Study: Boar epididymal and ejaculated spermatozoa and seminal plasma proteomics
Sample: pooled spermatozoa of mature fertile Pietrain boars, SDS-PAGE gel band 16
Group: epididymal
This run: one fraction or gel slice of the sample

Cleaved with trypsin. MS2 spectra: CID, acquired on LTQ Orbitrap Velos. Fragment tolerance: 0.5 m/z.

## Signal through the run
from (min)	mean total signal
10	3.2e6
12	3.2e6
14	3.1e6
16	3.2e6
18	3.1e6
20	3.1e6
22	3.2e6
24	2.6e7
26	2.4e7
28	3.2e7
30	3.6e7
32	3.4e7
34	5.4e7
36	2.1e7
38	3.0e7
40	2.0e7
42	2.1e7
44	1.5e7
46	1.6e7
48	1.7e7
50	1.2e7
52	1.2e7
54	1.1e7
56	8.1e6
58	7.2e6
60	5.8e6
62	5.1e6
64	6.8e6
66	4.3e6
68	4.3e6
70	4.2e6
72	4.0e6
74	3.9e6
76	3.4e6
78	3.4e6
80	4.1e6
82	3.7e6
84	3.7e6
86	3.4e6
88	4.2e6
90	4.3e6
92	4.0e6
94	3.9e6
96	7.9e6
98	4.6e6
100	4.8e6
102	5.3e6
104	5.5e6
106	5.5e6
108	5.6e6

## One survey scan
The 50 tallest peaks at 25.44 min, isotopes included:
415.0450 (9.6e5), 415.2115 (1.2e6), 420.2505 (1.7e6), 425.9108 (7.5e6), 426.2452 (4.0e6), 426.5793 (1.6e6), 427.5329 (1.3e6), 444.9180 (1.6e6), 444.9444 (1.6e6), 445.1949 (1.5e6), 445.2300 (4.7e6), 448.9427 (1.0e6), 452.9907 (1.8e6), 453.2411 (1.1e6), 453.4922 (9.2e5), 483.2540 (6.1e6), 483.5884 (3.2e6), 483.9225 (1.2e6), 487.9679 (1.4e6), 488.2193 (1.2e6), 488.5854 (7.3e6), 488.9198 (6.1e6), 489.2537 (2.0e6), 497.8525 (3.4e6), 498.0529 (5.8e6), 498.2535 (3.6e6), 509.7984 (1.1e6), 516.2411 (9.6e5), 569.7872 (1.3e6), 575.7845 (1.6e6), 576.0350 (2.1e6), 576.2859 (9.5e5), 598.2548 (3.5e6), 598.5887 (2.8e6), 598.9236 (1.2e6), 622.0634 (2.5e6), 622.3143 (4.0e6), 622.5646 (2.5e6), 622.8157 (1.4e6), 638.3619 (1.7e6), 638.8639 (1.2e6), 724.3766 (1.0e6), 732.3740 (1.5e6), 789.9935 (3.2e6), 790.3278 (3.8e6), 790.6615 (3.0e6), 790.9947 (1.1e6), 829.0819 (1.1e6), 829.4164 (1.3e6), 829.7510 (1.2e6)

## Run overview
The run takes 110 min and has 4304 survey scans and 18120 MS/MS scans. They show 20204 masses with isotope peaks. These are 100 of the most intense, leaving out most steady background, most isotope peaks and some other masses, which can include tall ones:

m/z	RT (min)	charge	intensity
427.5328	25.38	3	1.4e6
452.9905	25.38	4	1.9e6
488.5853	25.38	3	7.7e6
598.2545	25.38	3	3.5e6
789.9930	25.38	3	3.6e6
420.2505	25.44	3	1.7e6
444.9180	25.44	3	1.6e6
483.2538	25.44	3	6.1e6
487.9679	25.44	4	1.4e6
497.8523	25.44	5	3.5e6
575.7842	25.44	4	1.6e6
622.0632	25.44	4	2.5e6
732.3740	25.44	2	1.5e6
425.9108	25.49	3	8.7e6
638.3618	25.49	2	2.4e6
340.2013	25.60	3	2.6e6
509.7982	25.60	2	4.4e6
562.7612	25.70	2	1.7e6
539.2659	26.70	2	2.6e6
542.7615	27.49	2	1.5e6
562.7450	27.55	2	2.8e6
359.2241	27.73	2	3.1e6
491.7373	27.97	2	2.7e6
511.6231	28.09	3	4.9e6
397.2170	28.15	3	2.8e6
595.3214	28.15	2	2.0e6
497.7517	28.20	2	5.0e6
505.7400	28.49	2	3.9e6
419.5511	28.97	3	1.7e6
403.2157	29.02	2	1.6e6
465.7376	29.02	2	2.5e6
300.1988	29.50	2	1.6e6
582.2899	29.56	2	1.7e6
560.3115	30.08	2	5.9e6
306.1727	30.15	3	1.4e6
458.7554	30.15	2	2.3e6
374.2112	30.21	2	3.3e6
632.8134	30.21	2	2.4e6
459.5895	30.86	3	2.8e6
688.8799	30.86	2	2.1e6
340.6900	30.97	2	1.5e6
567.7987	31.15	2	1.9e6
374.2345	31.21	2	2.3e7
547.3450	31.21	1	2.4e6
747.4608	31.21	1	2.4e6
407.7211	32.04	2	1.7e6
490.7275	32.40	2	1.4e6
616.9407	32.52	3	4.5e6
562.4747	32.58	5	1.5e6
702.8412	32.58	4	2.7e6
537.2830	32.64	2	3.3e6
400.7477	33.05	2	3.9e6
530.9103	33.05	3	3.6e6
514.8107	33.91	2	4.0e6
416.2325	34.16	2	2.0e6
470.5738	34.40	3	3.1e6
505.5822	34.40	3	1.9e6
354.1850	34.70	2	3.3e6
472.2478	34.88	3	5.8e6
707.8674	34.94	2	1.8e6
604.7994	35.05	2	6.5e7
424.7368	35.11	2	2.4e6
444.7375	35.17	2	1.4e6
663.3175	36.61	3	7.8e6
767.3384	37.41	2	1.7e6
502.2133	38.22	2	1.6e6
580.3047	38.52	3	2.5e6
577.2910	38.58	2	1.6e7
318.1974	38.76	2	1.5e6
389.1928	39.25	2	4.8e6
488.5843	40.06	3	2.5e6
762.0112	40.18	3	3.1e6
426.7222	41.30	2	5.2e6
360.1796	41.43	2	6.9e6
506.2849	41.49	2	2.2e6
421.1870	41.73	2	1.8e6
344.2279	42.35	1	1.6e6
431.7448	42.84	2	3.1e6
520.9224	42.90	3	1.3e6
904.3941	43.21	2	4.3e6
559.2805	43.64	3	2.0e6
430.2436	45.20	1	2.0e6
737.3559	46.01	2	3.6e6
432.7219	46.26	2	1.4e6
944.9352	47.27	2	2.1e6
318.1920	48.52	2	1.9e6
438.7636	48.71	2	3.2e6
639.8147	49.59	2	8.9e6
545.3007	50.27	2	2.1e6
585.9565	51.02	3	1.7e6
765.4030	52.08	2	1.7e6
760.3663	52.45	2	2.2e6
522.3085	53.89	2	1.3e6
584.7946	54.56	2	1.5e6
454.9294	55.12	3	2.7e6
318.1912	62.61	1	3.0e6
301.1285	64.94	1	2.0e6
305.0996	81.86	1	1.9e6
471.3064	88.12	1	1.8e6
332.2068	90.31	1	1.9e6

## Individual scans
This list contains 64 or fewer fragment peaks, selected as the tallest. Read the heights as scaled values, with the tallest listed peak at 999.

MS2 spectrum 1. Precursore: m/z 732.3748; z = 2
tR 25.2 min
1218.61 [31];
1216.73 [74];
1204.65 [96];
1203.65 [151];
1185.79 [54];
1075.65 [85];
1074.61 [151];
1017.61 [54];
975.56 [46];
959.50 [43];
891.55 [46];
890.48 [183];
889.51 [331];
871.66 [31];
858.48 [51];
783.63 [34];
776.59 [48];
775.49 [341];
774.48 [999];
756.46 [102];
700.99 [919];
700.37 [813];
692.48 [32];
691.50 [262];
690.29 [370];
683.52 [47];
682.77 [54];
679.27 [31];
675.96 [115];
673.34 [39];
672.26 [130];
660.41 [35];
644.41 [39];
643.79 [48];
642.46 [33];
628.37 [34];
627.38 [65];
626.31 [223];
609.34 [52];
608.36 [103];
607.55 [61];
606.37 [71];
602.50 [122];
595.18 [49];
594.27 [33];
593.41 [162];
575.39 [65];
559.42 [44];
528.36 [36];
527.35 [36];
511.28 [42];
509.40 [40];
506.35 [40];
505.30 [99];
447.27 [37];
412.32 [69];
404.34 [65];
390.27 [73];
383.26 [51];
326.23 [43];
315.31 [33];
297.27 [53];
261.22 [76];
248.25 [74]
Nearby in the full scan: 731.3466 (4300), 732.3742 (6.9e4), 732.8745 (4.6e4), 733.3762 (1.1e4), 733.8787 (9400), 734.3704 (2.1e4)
Top candidate: LM[+15.9949]EGKDPATTGVTK (firm, 99%)
Peak identities:
248.25	y2
261.22	b2
390.27	b3
404.34	y4
447.27	b4
505.30	y5
506.35	y5+i
509.40	y10²⁺
575.39	b5
593.41	y12-H2O²⁺
602.50	y12²⁺
606.37	y6
660.41	y7-NH3
672.26	b6-H2O
675.96	y13²⁺
690.29	b6
756.46	y8-H2O
774.48	y8
775.49	y8+i
858.48	b8
889.51	y9
890.48	y9+i
959.50	b9
1017.61	y10
1074.61	y11
1075.65	y11+i
1203.65	y12
1204.65	y12+i
1216.73	b12

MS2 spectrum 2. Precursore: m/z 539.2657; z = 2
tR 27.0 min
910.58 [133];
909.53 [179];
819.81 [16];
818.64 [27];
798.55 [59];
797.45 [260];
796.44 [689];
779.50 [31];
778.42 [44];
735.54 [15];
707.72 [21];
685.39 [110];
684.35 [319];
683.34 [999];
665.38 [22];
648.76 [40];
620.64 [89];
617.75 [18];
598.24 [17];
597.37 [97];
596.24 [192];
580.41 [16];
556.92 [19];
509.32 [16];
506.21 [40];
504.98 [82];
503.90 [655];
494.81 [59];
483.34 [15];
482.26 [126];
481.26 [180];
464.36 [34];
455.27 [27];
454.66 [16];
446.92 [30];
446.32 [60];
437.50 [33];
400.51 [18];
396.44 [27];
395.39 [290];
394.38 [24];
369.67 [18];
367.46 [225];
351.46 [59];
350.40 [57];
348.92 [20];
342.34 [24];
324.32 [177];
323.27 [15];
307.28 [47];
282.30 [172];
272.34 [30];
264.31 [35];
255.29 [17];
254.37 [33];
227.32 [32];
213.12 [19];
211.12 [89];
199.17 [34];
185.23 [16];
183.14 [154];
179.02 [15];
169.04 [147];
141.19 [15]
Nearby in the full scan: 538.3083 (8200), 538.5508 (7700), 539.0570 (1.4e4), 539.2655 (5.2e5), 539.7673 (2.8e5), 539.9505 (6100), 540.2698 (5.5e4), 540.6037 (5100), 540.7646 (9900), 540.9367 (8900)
Top candidate: APILSDSSC[+57.0215]K (firm, 99%)
Peak identities:
141.19	a2
169.04	b2
254.37	a3
264.31	b3-H2O
282.30	b3
307.28	y2
342.34	y6²⁺
367.46	a4
395.39	b4
396.44	b4+i
455.27	y8²⁺
464.36	b5-H2O
481.26	y4
503.90	y9²⁺
596.24	y5
665.38	y6-H2O
683.34	y6
778.42	y7-H2O
796.44	y7
797.45	y7+i
909.53	y8
910.58	y8+i

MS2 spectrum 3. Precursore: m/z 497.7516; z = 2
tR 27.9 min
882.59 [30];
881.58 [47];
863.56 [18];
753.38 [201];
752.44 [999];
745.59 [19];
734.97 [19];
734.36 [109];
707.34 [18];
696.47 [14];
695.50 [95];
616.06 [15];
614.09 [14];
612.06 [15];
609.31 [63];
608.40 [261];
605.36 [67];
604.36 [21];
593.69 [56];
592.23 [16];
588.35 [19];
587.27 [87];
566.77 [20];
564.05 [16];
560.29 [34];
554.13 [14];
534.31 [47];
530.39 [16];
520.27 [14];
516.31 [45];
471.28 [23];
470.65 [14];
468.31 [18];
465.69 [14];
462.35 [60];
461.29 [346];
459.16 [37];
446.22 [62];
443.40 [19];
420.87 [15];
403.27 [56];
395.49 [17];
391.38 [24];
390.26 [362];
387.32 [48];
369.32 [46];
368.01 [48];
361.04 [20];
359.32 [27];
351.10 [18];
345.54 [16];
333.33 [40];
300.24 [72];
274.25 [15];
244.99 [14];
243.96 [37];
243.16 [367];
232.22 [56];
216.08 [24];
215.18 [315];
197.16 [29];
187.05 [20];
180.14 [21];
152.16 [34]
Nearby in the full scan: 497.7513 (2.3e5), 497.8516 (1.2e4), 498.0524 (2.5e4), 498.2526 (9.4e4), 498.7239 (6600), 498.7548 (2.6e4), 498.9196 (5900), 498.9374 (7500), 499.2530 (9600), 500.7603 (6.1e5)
Top candidate: LEGSFAGTGR (firm, 99%)
Peak identities:
215.18	a2
232.22	y2
243.16	b2
300.24	b3
333.33	y3
359.32	a4
369.32	b4-H2O
387.32	b4
390.26	y4
391.38	y4+i
461.29	y5
462.35	y5+i
516.31	b5-H2O
534.31	b5
587.27	b6-H2O
588.35	b6-H2O+i
605.36	b6
608.40	y6
609.31	y6+i
695.50	y7
696.47	y7+i
734.36	y8-H2O
752.44	y8
753.38	y8+i
881.58	y9
882.59	y9+i

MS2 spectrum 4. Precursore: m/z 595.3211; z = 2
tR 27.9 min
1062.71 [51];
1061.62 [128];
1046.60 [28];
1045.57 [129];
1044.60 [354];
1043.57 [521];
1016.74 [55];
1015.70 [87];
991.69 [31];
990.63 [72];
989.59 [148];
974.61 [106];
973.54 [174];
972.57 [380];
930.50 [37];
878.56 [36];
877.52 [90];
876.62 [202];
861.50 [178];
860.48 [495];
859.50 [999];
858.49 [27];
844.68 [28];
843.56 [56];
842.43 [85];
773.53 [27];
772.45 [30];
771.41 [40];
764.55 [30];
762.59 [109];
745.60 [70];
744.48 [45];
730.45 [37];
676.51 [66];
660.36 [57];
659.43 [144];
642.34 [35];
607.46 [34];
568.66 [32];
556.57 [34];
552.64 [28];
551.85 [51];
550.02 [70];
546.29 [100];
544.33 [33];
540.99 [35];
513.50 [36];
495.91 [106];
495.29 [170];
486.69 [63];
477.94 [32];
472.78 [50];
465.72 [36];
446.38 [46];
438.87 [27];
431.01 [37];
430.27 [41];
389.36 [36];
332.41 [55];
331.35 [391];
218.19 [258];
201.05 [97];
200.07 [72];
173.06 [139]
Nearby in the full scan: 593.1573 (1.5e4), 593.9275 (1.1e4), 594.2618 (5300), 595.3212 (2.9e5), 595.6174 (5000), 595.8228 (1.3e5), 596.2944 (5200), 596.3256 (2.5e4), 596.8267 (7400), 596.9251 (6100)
Top candidate: SLINRC[+57.0215]DLAK (firm, 99%)
Peak identities:
173.06	a2
201.05	b2
218.19	y2
331.35	y3
438.87	y7²⁺
446.38	y4
495.29	y8²⁺
551.85	y9²⁺
762.59	y6
842.43	b7-NH3
843.56	b7-NH3+i
858.49	y7-H2O
859.50	b7
860.48	b7+i
876.62	y7
877.52	y7+i
972.57	b8
973.54	b8+i
989.59	y8
990.63	y8+i
1043.57	b9
1044.60	b9+i

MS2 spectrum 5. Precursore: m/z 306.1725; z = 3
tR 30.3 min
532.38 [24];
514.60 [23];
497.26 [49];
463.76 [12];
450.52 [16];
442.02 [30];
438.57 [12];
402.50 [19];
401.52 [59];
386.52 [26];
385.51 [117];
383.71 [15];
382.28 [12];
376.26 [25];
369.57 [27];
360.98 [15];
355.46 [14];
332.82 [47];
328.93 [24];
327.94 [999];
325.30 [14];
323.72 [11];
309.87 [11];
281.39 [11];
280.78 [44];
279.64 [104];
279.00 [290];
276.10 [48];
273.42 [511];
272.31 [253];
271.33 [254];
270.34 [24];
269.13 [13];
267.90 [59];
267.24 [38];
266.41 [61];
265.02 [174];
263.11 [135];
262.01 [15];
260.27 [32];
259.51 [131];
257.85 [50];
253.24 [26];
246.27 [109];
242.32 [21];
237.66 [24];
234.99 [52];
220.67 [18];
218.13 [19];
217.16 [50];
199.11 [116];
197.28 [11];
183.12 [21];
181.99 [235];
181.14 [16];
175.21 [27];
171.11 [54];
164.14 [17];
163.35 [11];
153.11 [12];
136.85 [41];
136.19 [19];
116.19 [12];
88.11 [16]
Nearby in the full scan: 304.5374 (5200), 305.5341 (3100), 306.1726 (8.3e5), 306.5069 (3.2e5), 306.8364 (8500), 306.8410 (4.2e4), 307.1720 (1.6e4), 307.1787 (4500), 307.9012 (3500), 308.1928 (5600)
Top candidate: DM[+15.9949]LRLPR (firm, 99%)
Peak identities:
175.21	y1
263.11	b2
271.33	y4²⁺
327.94	y5²⁺
376.26	b3
385.51	y3
386.52	y3+i
401.52	y6²⁺
532.38	b4

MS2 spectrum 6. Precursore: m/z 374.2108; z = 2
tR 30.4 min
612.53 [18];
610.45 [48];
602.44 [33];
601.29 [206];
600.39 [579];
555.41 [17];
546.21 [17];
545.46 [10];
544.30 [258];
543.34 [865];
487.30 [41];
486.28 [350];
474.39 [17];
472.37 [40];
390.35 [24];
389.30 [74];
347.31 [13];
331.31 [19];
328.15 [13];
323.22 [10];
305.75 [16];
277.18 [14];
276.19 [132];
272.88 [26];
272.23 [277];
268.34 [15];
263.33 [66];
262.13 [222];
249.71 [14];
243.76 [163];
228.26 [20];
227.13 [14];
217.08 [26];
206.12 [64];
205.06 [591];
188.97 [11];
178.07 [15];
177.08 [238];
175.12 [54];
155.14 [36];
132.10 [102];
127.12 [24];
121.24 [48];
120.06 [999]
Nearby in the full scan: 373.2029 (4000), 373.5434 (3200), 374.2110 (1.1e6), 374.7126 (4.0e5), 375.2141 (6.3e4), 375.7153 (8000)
Top candidate: FGGPLTR (firm, 99%)
Peak identities:
175.12	y1
177.08	a2
205.06	b2
243.76	y4²⁺
262.13	b3
272.23	y5²⁺
276.19	y2
389.30	y3
390.35	y3+i
472.37	b5
486.28	y4
487.30	y4+i
543.34	y5
544.30	y5+i
600.39	y6
601.29	y6+i

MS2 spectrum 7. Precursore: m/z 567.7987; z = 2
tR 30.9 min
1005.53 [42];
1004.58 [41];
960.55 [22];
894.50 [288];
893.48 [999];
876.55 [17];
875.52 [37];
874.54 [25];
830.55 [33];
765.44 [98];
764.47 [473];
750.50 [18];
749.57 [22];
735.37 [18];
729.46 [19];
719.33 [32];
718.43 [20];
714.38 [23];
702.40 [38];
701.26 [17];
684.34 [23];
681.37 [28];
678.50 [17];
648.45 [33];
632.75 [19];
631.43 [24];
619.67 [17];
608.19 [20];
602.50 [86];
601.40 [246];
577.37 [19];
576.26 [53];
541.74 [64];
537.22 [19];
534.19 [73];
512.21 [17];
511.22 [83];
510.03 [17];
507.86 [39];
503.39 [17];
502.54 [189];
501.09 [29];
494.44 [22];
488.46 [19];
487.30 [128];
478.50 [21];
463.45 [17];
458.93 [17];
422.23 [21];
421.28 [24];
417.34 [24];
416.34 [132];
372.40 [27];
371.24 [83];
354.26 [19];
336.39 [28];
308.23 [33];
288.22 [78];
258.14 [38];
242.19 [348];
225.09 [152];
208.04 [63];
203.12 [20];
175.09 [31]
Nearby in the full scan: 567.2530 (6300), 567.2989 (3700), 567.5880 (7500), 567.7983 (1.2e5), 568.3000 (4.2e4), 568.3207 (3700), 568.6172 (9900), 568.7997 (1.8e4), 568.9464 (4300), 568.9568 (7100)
Top candidate: LQEYNAQLR (firm, 99%)
Peak identities:
175.09	y1
225.09	b2-NH3
242.19	b2
288.22	y2
371.24	b3
372.40	b3+i
416.34	y3
417.34	y3+i
487.30	y4
488.46	y4+i
502.54	y8-H2O²⁺
511.22	y8²⁺
534.19	b4
601.40	y5
602.50	y5+i
631.43	b5-NH3
648.45	b5
702.40	b6-NH3
719.33	b6
764.47	y6
765.44	y6+i
830.55	b7-NH3
875.52	y7-H2O
893.48	y7
894.50	y7+i
960.55	b8
1004.58	y8-NH3

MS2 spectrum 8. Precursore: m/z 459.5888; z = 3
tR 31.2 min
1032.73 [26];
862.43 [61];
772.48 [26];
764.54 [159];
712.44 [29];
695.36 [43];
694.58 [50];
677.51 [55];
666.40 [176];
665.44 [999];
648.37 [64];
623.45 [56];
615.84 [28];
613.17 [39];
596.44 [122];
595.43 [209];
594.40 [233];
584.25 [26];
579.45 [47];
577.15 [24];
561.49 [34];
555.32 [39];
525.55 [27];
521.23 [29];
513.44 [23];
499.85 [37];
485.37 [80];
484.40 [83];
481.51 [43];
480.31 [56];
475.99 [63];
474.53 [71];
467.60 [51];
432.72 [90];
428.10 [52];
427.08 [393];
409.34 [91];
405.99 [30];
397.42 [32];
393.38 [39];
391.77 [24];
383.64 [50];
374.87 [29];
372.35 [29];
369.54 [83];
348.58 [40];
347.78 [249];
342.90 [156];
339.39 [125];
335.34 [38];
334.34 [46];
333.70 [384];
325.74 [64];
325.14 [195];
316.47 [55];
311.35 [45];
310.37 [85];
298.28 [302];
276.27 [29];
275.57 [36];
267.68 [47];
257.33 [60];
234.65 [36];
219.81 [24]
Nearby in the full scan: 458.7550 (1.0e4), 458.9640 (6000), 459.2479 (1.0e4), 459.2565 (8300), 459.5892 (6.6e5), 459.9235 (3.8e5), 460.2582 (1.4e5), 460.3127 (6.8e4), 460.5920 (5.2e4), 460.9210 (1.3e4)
Top candidate: EKLNQVANAVYK (firm, 99%)
Peak identities:
310.37	y2
347.78	b6-H2O²⁺
409.34	y3
480.31	y4
594.40	y5
665.44	y6
666.40	y6+i
712.44	b6
764.54	y7

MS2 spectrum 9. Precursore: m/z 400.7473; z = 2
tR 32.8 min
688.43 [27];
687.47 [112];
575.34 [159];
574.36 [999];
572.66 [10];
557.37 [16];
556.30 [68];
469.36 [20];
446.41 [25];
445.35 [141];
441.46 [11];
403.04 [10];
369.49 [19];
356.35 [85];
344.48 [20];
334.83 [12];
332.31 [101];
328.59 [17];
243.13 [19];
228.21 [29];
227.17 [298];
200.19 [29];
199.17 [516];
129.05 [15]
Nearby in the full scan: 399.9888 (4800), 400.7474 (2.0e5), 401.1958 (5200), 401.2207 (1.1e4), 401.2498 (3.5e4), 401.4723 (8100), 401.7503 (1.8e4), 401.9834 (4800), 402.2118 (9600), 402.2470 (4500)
Top candidate: LLEIGQK (good, 95%)
Peak identities:
199.17	a2
227.17	b2
332.31	y3
356.35	b3
445.35	y4
446.41	y4+i
469.36	b4
556.30	y5-H2O
574.36	y5
575.34	y5+i
687.47	y6
688.43	y6+i

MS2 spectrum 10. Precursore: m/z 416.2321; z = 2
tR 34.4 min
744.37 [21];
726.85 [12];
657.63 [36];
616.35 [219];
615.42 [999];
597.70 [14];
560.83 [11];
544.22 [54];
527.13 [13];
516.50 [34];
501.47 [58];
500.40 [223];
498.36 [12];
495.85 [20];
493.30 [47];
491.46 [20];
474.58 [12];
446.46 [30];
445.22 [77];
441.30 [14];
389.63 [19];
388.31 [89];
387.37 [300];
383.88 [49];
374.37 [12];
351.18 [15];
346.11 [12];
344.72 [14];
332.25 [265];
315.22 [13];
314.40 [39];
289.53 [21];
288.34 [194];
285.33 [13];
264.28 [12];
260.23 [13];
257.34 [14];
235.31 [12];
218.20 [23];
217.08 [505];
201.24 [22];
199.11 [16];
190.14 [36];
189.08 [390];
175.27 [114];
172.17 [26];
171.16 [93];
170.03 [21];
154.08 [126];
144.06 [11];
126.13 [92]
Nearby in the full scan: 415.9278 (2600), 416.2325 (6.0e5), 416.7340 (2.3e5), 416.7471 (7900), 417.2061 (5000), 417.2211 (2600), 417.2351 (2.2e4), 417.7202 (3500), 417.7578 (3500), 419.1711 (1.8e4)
Top candidate: SEDLVLR (firm, 99%)
Peak identities:
175.27	y1
189.08	a2
217.08	b2
288.34	y2
332.25	b3
387.37	y3
388.31	y3+i
445.22	b4
500.40	y4
501.47	y4+i
544.22	b5
615.42	y5
616.35	y5+i
657.63	b6
744.37	y6

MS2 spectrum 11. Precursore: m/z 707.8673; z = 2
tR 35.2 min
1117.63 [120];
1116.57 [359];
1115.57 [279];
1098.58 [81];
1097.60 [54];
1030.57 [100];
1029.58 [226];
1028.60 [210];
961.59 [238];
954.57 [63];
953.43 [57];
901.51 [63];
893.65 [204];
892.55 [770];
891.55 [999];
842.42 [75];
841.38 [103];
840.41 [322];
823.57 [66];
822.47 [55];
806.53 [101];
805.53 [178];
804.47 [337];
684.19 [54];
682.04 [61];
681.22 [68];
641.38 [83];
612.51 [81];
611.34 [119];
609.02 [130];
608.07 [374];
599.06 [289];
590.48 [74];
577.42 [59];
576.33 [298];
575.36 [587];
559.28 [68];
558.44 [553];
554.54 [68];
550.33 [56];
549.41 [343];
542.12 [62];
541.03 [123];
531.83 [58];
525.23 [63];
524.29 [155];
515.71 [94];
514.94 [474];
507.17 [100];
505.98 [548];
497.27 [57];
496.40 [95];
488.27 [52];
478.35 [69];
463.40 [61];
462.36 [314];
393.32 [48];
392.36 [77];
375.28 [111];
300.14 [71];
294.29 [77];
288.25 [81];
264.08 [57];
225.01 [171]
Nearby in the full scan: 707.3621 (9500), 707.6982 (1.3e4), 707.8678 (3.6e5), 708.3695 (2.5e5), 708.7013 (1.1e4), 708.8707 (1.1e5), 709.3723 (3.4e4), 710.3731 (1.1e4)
Top candidate: SLVSHSNDLSSLR (firm, 99%)
Peak identities:
288.25	y2
300.14	b3
375.28	y3
462.36	y4
463.40	y4+i
496.40	a5
505.98	y9-H2O²⁺
514.94	y9²⁺
524.29	b5
525.23	b5+i
558.44	y10²⁺
575.36	y5
576.33	y5+i
599.06	y11-H2O²⁺
608.07	y11²⁺
611.34	b6
804.47	y7
805.53	y7+i
822.47	b8-H2O
840.41	b8
841.38	b8+i
891.55	y8
953.43	b9
1028.60	y9
1097.60	y10-H2O
1098.58	y10-NH3
1115.57	y10

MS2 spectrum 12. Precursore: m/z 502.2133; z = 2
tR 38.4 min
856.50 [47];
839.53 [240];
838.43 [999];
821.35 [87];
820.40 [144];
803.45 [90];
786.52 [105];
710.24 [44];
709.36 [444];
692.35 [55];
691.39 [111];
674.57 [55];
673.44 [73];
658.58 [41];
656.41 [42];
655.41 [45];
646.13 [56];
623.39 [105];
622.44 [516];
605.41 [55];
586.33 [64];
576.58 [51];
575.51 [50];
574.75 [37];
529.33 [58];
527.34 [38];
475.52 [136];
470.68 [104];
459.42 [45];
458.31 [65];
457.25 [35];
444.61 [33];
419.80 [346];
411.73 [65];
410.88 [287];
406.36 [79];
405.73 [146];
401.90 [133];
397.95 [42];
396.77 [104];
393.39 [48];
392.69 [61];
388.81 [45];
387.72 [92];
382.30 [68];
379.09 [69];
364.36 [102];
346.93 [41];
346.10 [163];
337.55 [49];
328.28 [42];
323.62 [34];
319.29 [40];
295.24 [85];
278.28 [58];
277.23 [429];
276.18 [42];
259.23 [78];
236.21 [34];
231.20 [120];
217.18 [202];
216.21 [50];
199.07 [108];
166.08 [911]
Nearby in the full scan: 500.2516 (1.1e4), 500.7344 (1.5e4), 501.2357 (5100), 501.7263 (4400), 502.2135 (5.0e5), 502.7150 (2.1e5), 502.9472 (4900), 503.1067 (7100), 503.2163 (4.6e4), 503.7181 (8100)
Top candidate: C[+57.0215]GKEFSEF (firm, 99%)
Peak identities:
166.08	y1
277.23	y2-H2O
295.24	y2
328.28	b3-H2O
346.10	b3
364.36	y3-H2O
382.30	y3
419.80	b7²⁺
457.25	b4-H2O
458.31	b4-NH3
475.52	b4
529.33	y4
605.41	b5-NH3
622.44	b5
623.39	b5+i
691.39	b6-H2O
709.36	b6
710.24	b6+i
786.52	y6
820.40	b7-H2O
838.43	b7
839.53	b7+i

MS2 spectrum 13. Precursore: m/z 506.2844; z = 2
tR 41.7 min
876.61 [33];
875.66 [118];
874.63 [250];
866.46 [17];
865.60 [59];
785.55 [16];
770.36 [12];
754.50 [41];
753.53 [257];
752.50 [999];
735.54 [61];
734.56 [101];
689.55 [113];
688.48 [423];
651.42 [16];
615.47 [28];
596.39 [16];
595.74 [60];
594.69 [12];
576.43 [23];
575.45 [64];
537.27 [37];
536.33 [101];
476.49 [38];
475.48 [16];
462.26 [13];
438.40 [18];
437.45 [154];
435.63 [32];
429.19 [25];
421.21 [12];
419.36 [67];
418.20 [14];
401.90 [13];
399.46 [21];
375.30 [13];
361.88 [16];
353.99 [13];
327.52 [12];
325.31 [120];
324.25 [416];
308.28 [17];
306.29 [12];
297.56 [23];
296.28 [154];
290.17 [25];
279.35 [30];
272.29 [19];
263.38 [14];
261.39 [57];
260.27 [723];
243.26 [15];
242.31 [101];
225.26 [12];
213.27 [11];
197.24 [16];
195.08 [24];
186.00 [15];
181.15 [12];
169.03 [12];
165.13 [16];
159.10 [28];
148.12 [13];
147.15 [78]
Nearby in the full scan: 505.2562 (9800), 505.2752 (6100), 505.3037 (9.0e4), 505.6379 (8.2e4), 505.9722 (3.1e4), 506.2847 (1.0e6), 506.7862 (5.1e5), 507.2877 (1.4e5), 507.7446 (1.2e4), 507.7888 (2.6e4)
Top candidate: HWLVTDIK (firm, 99%)
Peak identities:
147.15	y1
159.10	imm W
242.31	y2-H2O
260.27	y2
296.28	a2
324.25	b2
419.36	b3-H2O
437.45	b3
438.40	b3+i
476.49	y4
536.33	b4
537.27	b4+i
575.45	y5
576.43	y5+i
688.48	y6
689.55	y6+i
734.56	b6-H2O
735.54	b6-H2O+i
752.50	b6
753.53	b6+i
865.60	b7
866.46	b7+i
874.63	y7
875.66	y7+i

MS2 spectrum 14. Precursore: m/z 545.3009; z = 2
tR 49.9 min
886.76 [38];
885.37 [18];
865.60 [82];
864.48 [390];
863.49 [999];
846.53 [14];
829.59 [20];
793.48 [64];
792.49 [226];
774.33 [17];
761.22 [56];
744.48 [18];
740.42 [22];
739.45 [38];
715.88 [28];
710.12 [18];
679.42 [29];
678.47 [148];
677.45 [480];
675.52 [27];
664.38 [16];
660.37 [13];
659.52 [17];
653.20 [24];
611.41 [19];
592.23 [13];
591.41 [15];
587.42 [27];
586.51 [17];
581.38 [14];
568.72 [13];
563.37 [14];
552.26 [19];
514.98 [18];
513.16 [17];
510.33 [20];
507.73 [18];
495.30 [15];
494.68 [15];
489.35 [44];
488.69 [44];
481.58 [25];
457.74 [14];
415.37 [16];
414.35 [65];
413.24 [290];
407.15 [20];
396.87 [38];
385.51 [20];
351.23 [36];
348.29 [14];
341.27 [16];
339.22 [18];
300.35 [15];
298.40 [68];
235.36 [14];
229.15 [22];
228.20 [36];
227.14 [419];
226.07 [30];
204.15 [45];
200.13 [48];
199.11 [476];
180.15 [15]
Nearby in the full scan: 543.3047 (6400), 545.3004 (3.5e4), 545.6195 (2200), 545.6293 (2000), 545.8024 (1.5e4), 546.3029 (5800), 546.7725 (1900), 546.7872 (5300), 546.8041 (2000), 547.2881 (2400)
Top candidate: LLADPTGAFGK (firm, 99%)
Peak identities:
199.11	a2
204.15	y2
227.14	b2
298.40	b3
351.23	y3
396.87	y8²⁺
413.24	b4
414.35	b4+i
677.45	y7
678.47	y7+i
739.45	b8
740.42	b8+i
792.49	y8
793.48	y8+i
863.49	y9
864.48	y9+i

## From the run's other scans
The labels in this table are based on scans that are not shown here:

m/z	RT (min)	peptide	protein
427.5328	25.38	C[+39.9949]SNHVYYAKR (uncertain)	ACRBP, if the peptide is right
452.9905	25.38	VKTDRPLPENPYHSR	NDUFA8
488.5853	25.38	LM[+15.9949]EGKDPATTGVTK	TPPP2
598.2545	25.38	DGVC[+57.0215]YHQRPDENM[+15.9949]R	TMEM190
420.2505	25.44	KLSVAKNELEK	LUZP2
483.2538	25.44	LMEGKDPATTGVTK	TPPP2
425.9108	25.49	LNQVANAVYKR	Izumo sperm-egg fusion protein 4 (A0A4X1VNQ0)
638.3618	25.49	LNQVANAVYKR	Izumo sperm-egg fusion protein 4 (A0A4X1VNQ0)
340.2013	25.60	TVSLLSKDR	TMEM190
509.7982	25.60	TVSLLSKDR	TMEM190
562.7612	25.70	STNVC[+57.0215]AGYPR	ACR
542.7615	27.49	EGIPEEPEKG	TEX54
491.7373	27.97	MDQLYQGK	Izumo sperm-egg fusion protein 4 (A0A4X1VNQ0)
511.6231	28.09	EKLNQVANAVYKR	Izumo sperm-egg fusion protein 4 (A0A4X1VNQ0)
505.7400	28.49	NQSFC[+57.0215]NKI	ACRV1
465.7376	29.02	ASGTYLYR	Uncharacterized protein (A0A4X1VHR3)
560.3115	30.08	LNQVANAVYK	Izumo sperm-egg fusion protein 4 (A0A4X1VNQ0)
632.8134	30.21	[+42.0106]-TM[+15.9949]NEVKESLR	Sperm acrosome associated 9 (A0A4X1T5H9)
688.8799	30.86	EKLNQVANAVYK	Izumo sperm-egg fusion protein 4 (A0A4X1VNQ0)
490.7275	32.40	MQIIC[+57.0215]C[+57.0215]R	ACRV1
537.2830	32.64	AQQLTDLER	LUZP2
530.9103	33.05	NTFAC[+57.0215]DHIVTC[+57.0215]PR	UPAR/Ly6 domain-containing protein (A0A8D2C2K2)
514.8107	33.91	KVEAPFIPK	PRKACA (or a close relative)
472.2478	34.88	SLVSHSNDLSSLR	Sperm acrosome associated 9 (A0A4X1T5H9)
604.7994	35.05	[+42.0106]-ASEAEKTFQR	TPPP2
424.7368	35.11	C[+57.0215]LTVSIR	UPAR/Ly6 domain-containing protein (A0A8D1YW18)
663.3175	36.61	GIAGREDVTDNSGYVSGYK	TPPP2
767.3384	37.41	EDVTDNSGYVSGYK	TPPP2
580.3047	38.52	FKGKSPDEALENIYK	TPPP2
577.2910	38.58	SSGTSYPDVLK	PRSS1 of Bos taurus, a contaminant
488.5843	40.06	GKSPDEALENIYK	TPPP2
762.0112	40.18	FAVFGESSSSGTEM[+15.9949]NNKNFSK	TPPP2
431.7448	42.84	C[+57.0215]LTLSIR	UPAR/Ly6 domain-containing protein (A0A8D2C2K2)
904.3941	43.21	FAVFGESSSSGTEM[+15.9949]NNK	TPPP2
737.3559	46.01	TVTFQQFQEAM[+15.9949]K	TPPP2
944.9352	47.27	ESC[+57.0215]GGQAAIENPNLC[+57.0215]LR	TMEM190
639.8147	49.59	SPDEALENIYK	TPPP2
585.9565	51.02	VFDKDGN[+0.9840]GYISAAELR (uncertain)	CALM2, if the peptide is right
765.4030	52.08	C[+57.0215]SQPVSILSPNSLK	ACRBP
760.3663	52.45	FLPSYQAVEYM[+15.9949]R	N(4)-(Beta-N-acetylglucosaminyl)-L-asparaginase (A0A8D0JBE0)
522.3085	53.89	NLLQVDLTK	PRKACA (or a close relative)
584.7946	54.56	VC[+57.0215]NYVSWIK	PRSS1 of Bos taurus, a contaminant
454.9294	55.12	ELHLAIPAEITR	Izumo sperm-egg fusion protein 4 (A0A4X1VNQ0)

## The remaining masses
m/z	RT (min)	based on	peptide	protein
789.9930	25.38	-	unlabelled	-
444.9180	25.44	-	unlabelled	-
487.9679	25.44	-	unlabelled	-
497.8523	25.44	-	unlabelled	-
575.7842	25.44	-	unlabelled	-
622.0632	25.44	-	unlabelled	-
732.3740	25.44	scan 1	LM[+15.9949]EGKDPATTGVTK	TPPP2
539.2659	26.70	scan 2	APILSDSSC[+57.0215]K	PRSS1 of Bos taurus, a contaminant
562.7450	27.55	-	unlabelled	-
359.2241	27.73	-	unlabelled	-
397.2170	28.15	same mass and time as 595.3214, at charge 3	SLINRC[+57.0215]DLAK	LYZL6
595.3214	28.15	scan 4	SLINRC[+57.0215]DLAK	LYZL6
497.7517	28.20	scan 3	LEGSFAGTGR	ACE
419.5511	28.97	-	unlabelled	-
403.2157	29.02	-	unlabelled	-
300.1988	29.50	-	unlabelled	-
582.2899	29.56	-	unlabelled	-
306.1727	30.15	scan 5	DM[+15.9949]LRLPR	TMEM190
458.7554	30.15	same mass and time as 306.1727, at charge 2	DM[+15.9949]LRLPR	TMEM190
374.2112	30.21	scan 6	FGGPLTR	C4H1orf56
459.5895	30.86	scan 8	EKLNQVANAVYK	Izumo sperm-egg fusion protein 4 (A0A4X1VNQ0)
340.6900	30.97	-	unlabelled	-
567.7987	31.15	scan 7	LQEYNAQLR	Polycystin family receptor for egg jelly (A0A8D0Z542)
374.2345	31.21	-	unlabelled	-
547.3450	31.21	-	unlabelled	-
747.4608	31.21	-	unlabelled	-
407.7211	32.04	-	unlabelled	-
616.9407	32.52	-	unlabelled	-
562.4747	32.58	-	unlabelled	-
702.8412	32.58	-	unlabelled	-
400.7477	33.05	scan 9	LLEIGQK	LUZP2
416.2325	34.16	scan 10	SEDLVLR	ACRBP
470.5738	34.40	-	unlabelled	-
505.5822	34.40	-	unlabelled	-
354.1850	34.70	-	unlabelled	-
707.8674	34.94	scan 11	SLVSHSNDLSSLR	Sperm acrosome associated 9 (A0A4X1T5H9)
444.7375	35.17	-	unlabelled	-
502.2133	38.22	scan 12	C[+57.0215]GKEFSEF	PRKACA
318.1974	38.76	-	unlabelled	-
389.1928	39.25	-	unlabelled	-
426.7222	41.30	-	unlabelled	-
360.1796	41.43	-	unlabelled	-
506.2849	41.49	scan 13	HWLVTDIK	PEBP4
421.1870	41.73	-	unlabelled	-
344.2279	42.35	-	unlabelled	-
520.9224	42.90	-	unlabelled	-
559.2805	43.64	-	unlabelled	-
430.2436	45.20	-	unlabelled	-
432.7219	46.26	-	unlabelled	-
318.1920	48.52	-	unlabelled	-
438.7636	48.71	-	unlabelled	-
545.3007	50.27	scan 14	LLADPTGAFGK	PRDX5
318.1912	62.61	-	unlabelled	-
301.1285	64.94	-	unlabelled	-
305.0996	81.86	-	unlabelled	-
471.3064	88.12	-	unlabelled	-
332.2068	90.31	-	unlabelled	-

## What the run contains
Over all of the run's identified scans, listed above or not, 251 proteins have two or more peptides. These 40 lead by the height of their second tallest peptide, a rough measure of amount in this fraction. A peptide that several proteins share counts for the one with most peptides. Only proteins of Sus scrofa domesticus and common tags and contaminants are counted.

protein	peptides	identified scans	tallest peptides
Tubulin polymerization promoting protein family member 2 (TPPP2, A0A8D0QLY7)	28	605	6.5e7 8.9e6 7.8e6
Izumo sperm-egg fusion protein 4 (A0A4X1VNQ0)	14	152	8.7e6 5.9e6 4.9e6
Transmembrane protein 190 (TMEM190, A0A8D1UJD2)	9	60	4.4e6 3.5e6 2.1e6
Leucine zipper protein 2 (LUZP2, A0A8D0WZU1)	15	65	3.9e6 3.3e6 1.7e6
UPAR/Ly6 domain-containing protein (A0A8D2C2K2)	6	63	3.6e6 3.1e6 1.0e6
Serine protease 1 (PRSS1, P00760, Bos taurus), a common contaminant	13	76	1.6e7 2.6e6 1.5e6
Sperm acrosome associated 9 (A0A4X1T5H9)	7	97	5.8e6 2.4e6 1.3e6
Acrosin-binding protein (ACRBP, Q29016)	24	121	2.0e6 1.7e6 1.4e6
cAMP-dependent protein kinase catalytic subunit alpha (PRKACA, P36887)	11	55	4.0e6 1.6e6 1.3e6
Acrosomal vesicle protein 1 (ACRV1, D3K5J6)	5	21	3.9e6 1.4e6 6.1e4
Ferritin (FTH1, A0A8D1KMQ5)	8	34	1.3e6 1.1e6 8.0e5
Zona pellucida-binding protein 1 (ZPBP, Q29108)	12	44	1.1e6 1.0e6 8.2e5
Calcium-binding tyrosine phosphorylation-regulated protein (CABYR, A0A8D1GE00)	4	16	1.2e6 9.8e5 1.6e5
N(4)-(Beta-N-acetylglucosaminyl)-L-asparaginase (A0A8D0JBE0)	9	81	2.2e6 9.4e5 9.4e5
Phosphatidylethanolamine binding protein 4 (PEBP4, A0A4X1VEI0)	11	77	2.2e6 9.3e5 5.1e5
Parkinson disease protein 7 homolog (PARK7, Q0R678)	12	47	1.5e6 9.3e5 9.1e5
Angiotensin-converting enzyme (ACE, F1RRW5)	9	50	5.0e6 9.2e5 8.5e5
NADH dehydrogenase [ubiquinone] 1 alpha subcomplex subunit 8 (NDUFA8, F1SLR1)	7	42	1.9e6 9.2e5 8.0e5
Polycystin family receptor for egg jelly (A0A8D0Z542)	17	49	1.9e6 7.9e5 3.3e5
ATP synthase F(1) complex subunit alpha, mitochondrial (ATP5F1A, P80021)	15	55	1.1e6 7.5e5 6.2e5
Testis expressed 54 (TEX54, A0A8W4FMD0)	8	26	1.5e6 7.2e5 3.0e5
Uncharacterized protein (A0A4X1VHR3)	3	27	2.5e6 7.1e5 1.1e5
Amine oxidase (IL4I1, A0A8D0TQD1)	21	98	7.4e5 6.6e5 4.6e5
Protein MENT (C4H1orf56, A0A8D0XNL4)	10	47	3.3e6 6.5e5 6.5e5
Hyaluronidase (SPAM1, A0A8D0XRK2)	6	38	1.0e6 6.5e5 5.1e5
Lysozyme-like protein 1 (LOC100517051, A0A8D0UA14)	8	35	6.7e5 6.4e5 4.7e5
UPAR/Ly6 domain-containing protein (A0A8D1YW18)	2	6	2.4e6 6.4e5
ADP-ribosylation factor 6 (ARF6, Q007T5)	6	34	8.5e5 5.6e5 4.3e4
Inactive ribonuclease-like protein 10 (RNASE10, Q8SPJ0)	4	18	6.1e5 5.5e5 4.9e4
Peroxiredoxin-5 (PRDX5, A0A8D1M4N8)	14	84	2.1e6 5.3e5 3.9e5
MICOS complex subunit (APOO, A0A8D1MC70)	5	21	9.8e5 5.3e5 4.5e5
Trafficking protein particle complex subunit (TRAPPC3, A0A4X1VYV4)	5	27	5.6e5 5.1e5 2.4e5
Tubulin alpha-1B chain (TUBA1B, Q2XVP4)	15	55	2.3e6 4.6e5 1.7e5
Solute carrier family 25 member 3 (SLC25A3, A0A287BGP7)	6	29	1.1e6 4.5e5 4.2e5
UPAR/Ly6 domain-containing protein (A0A8D0KAB6)	3	19	7.8e5 4.5e5 6800
Cytochrome b5 (A0A4X1SFP3)	3	22	1.2e6 3.7e5 4.5e4
L-lactate dehydrogenase (LDHAL6B, A0A0K0KW08)	4	14	5.6e5 3.7e5 1.3e5
Membrane cofactor protein (LOC100736569, A0A8D1VQH9)	5	16	5.6e5 3.5e5 8.9e4
Sperm surface protein Sp17 (SPA17, A0A8D0M0X5)	5	21	6.2e5 3.3e5 1.4e5
T-complex protein 1 subunit alpha (A0A8D1D132)	16	44	5.4e5 2.9e5 2.4e5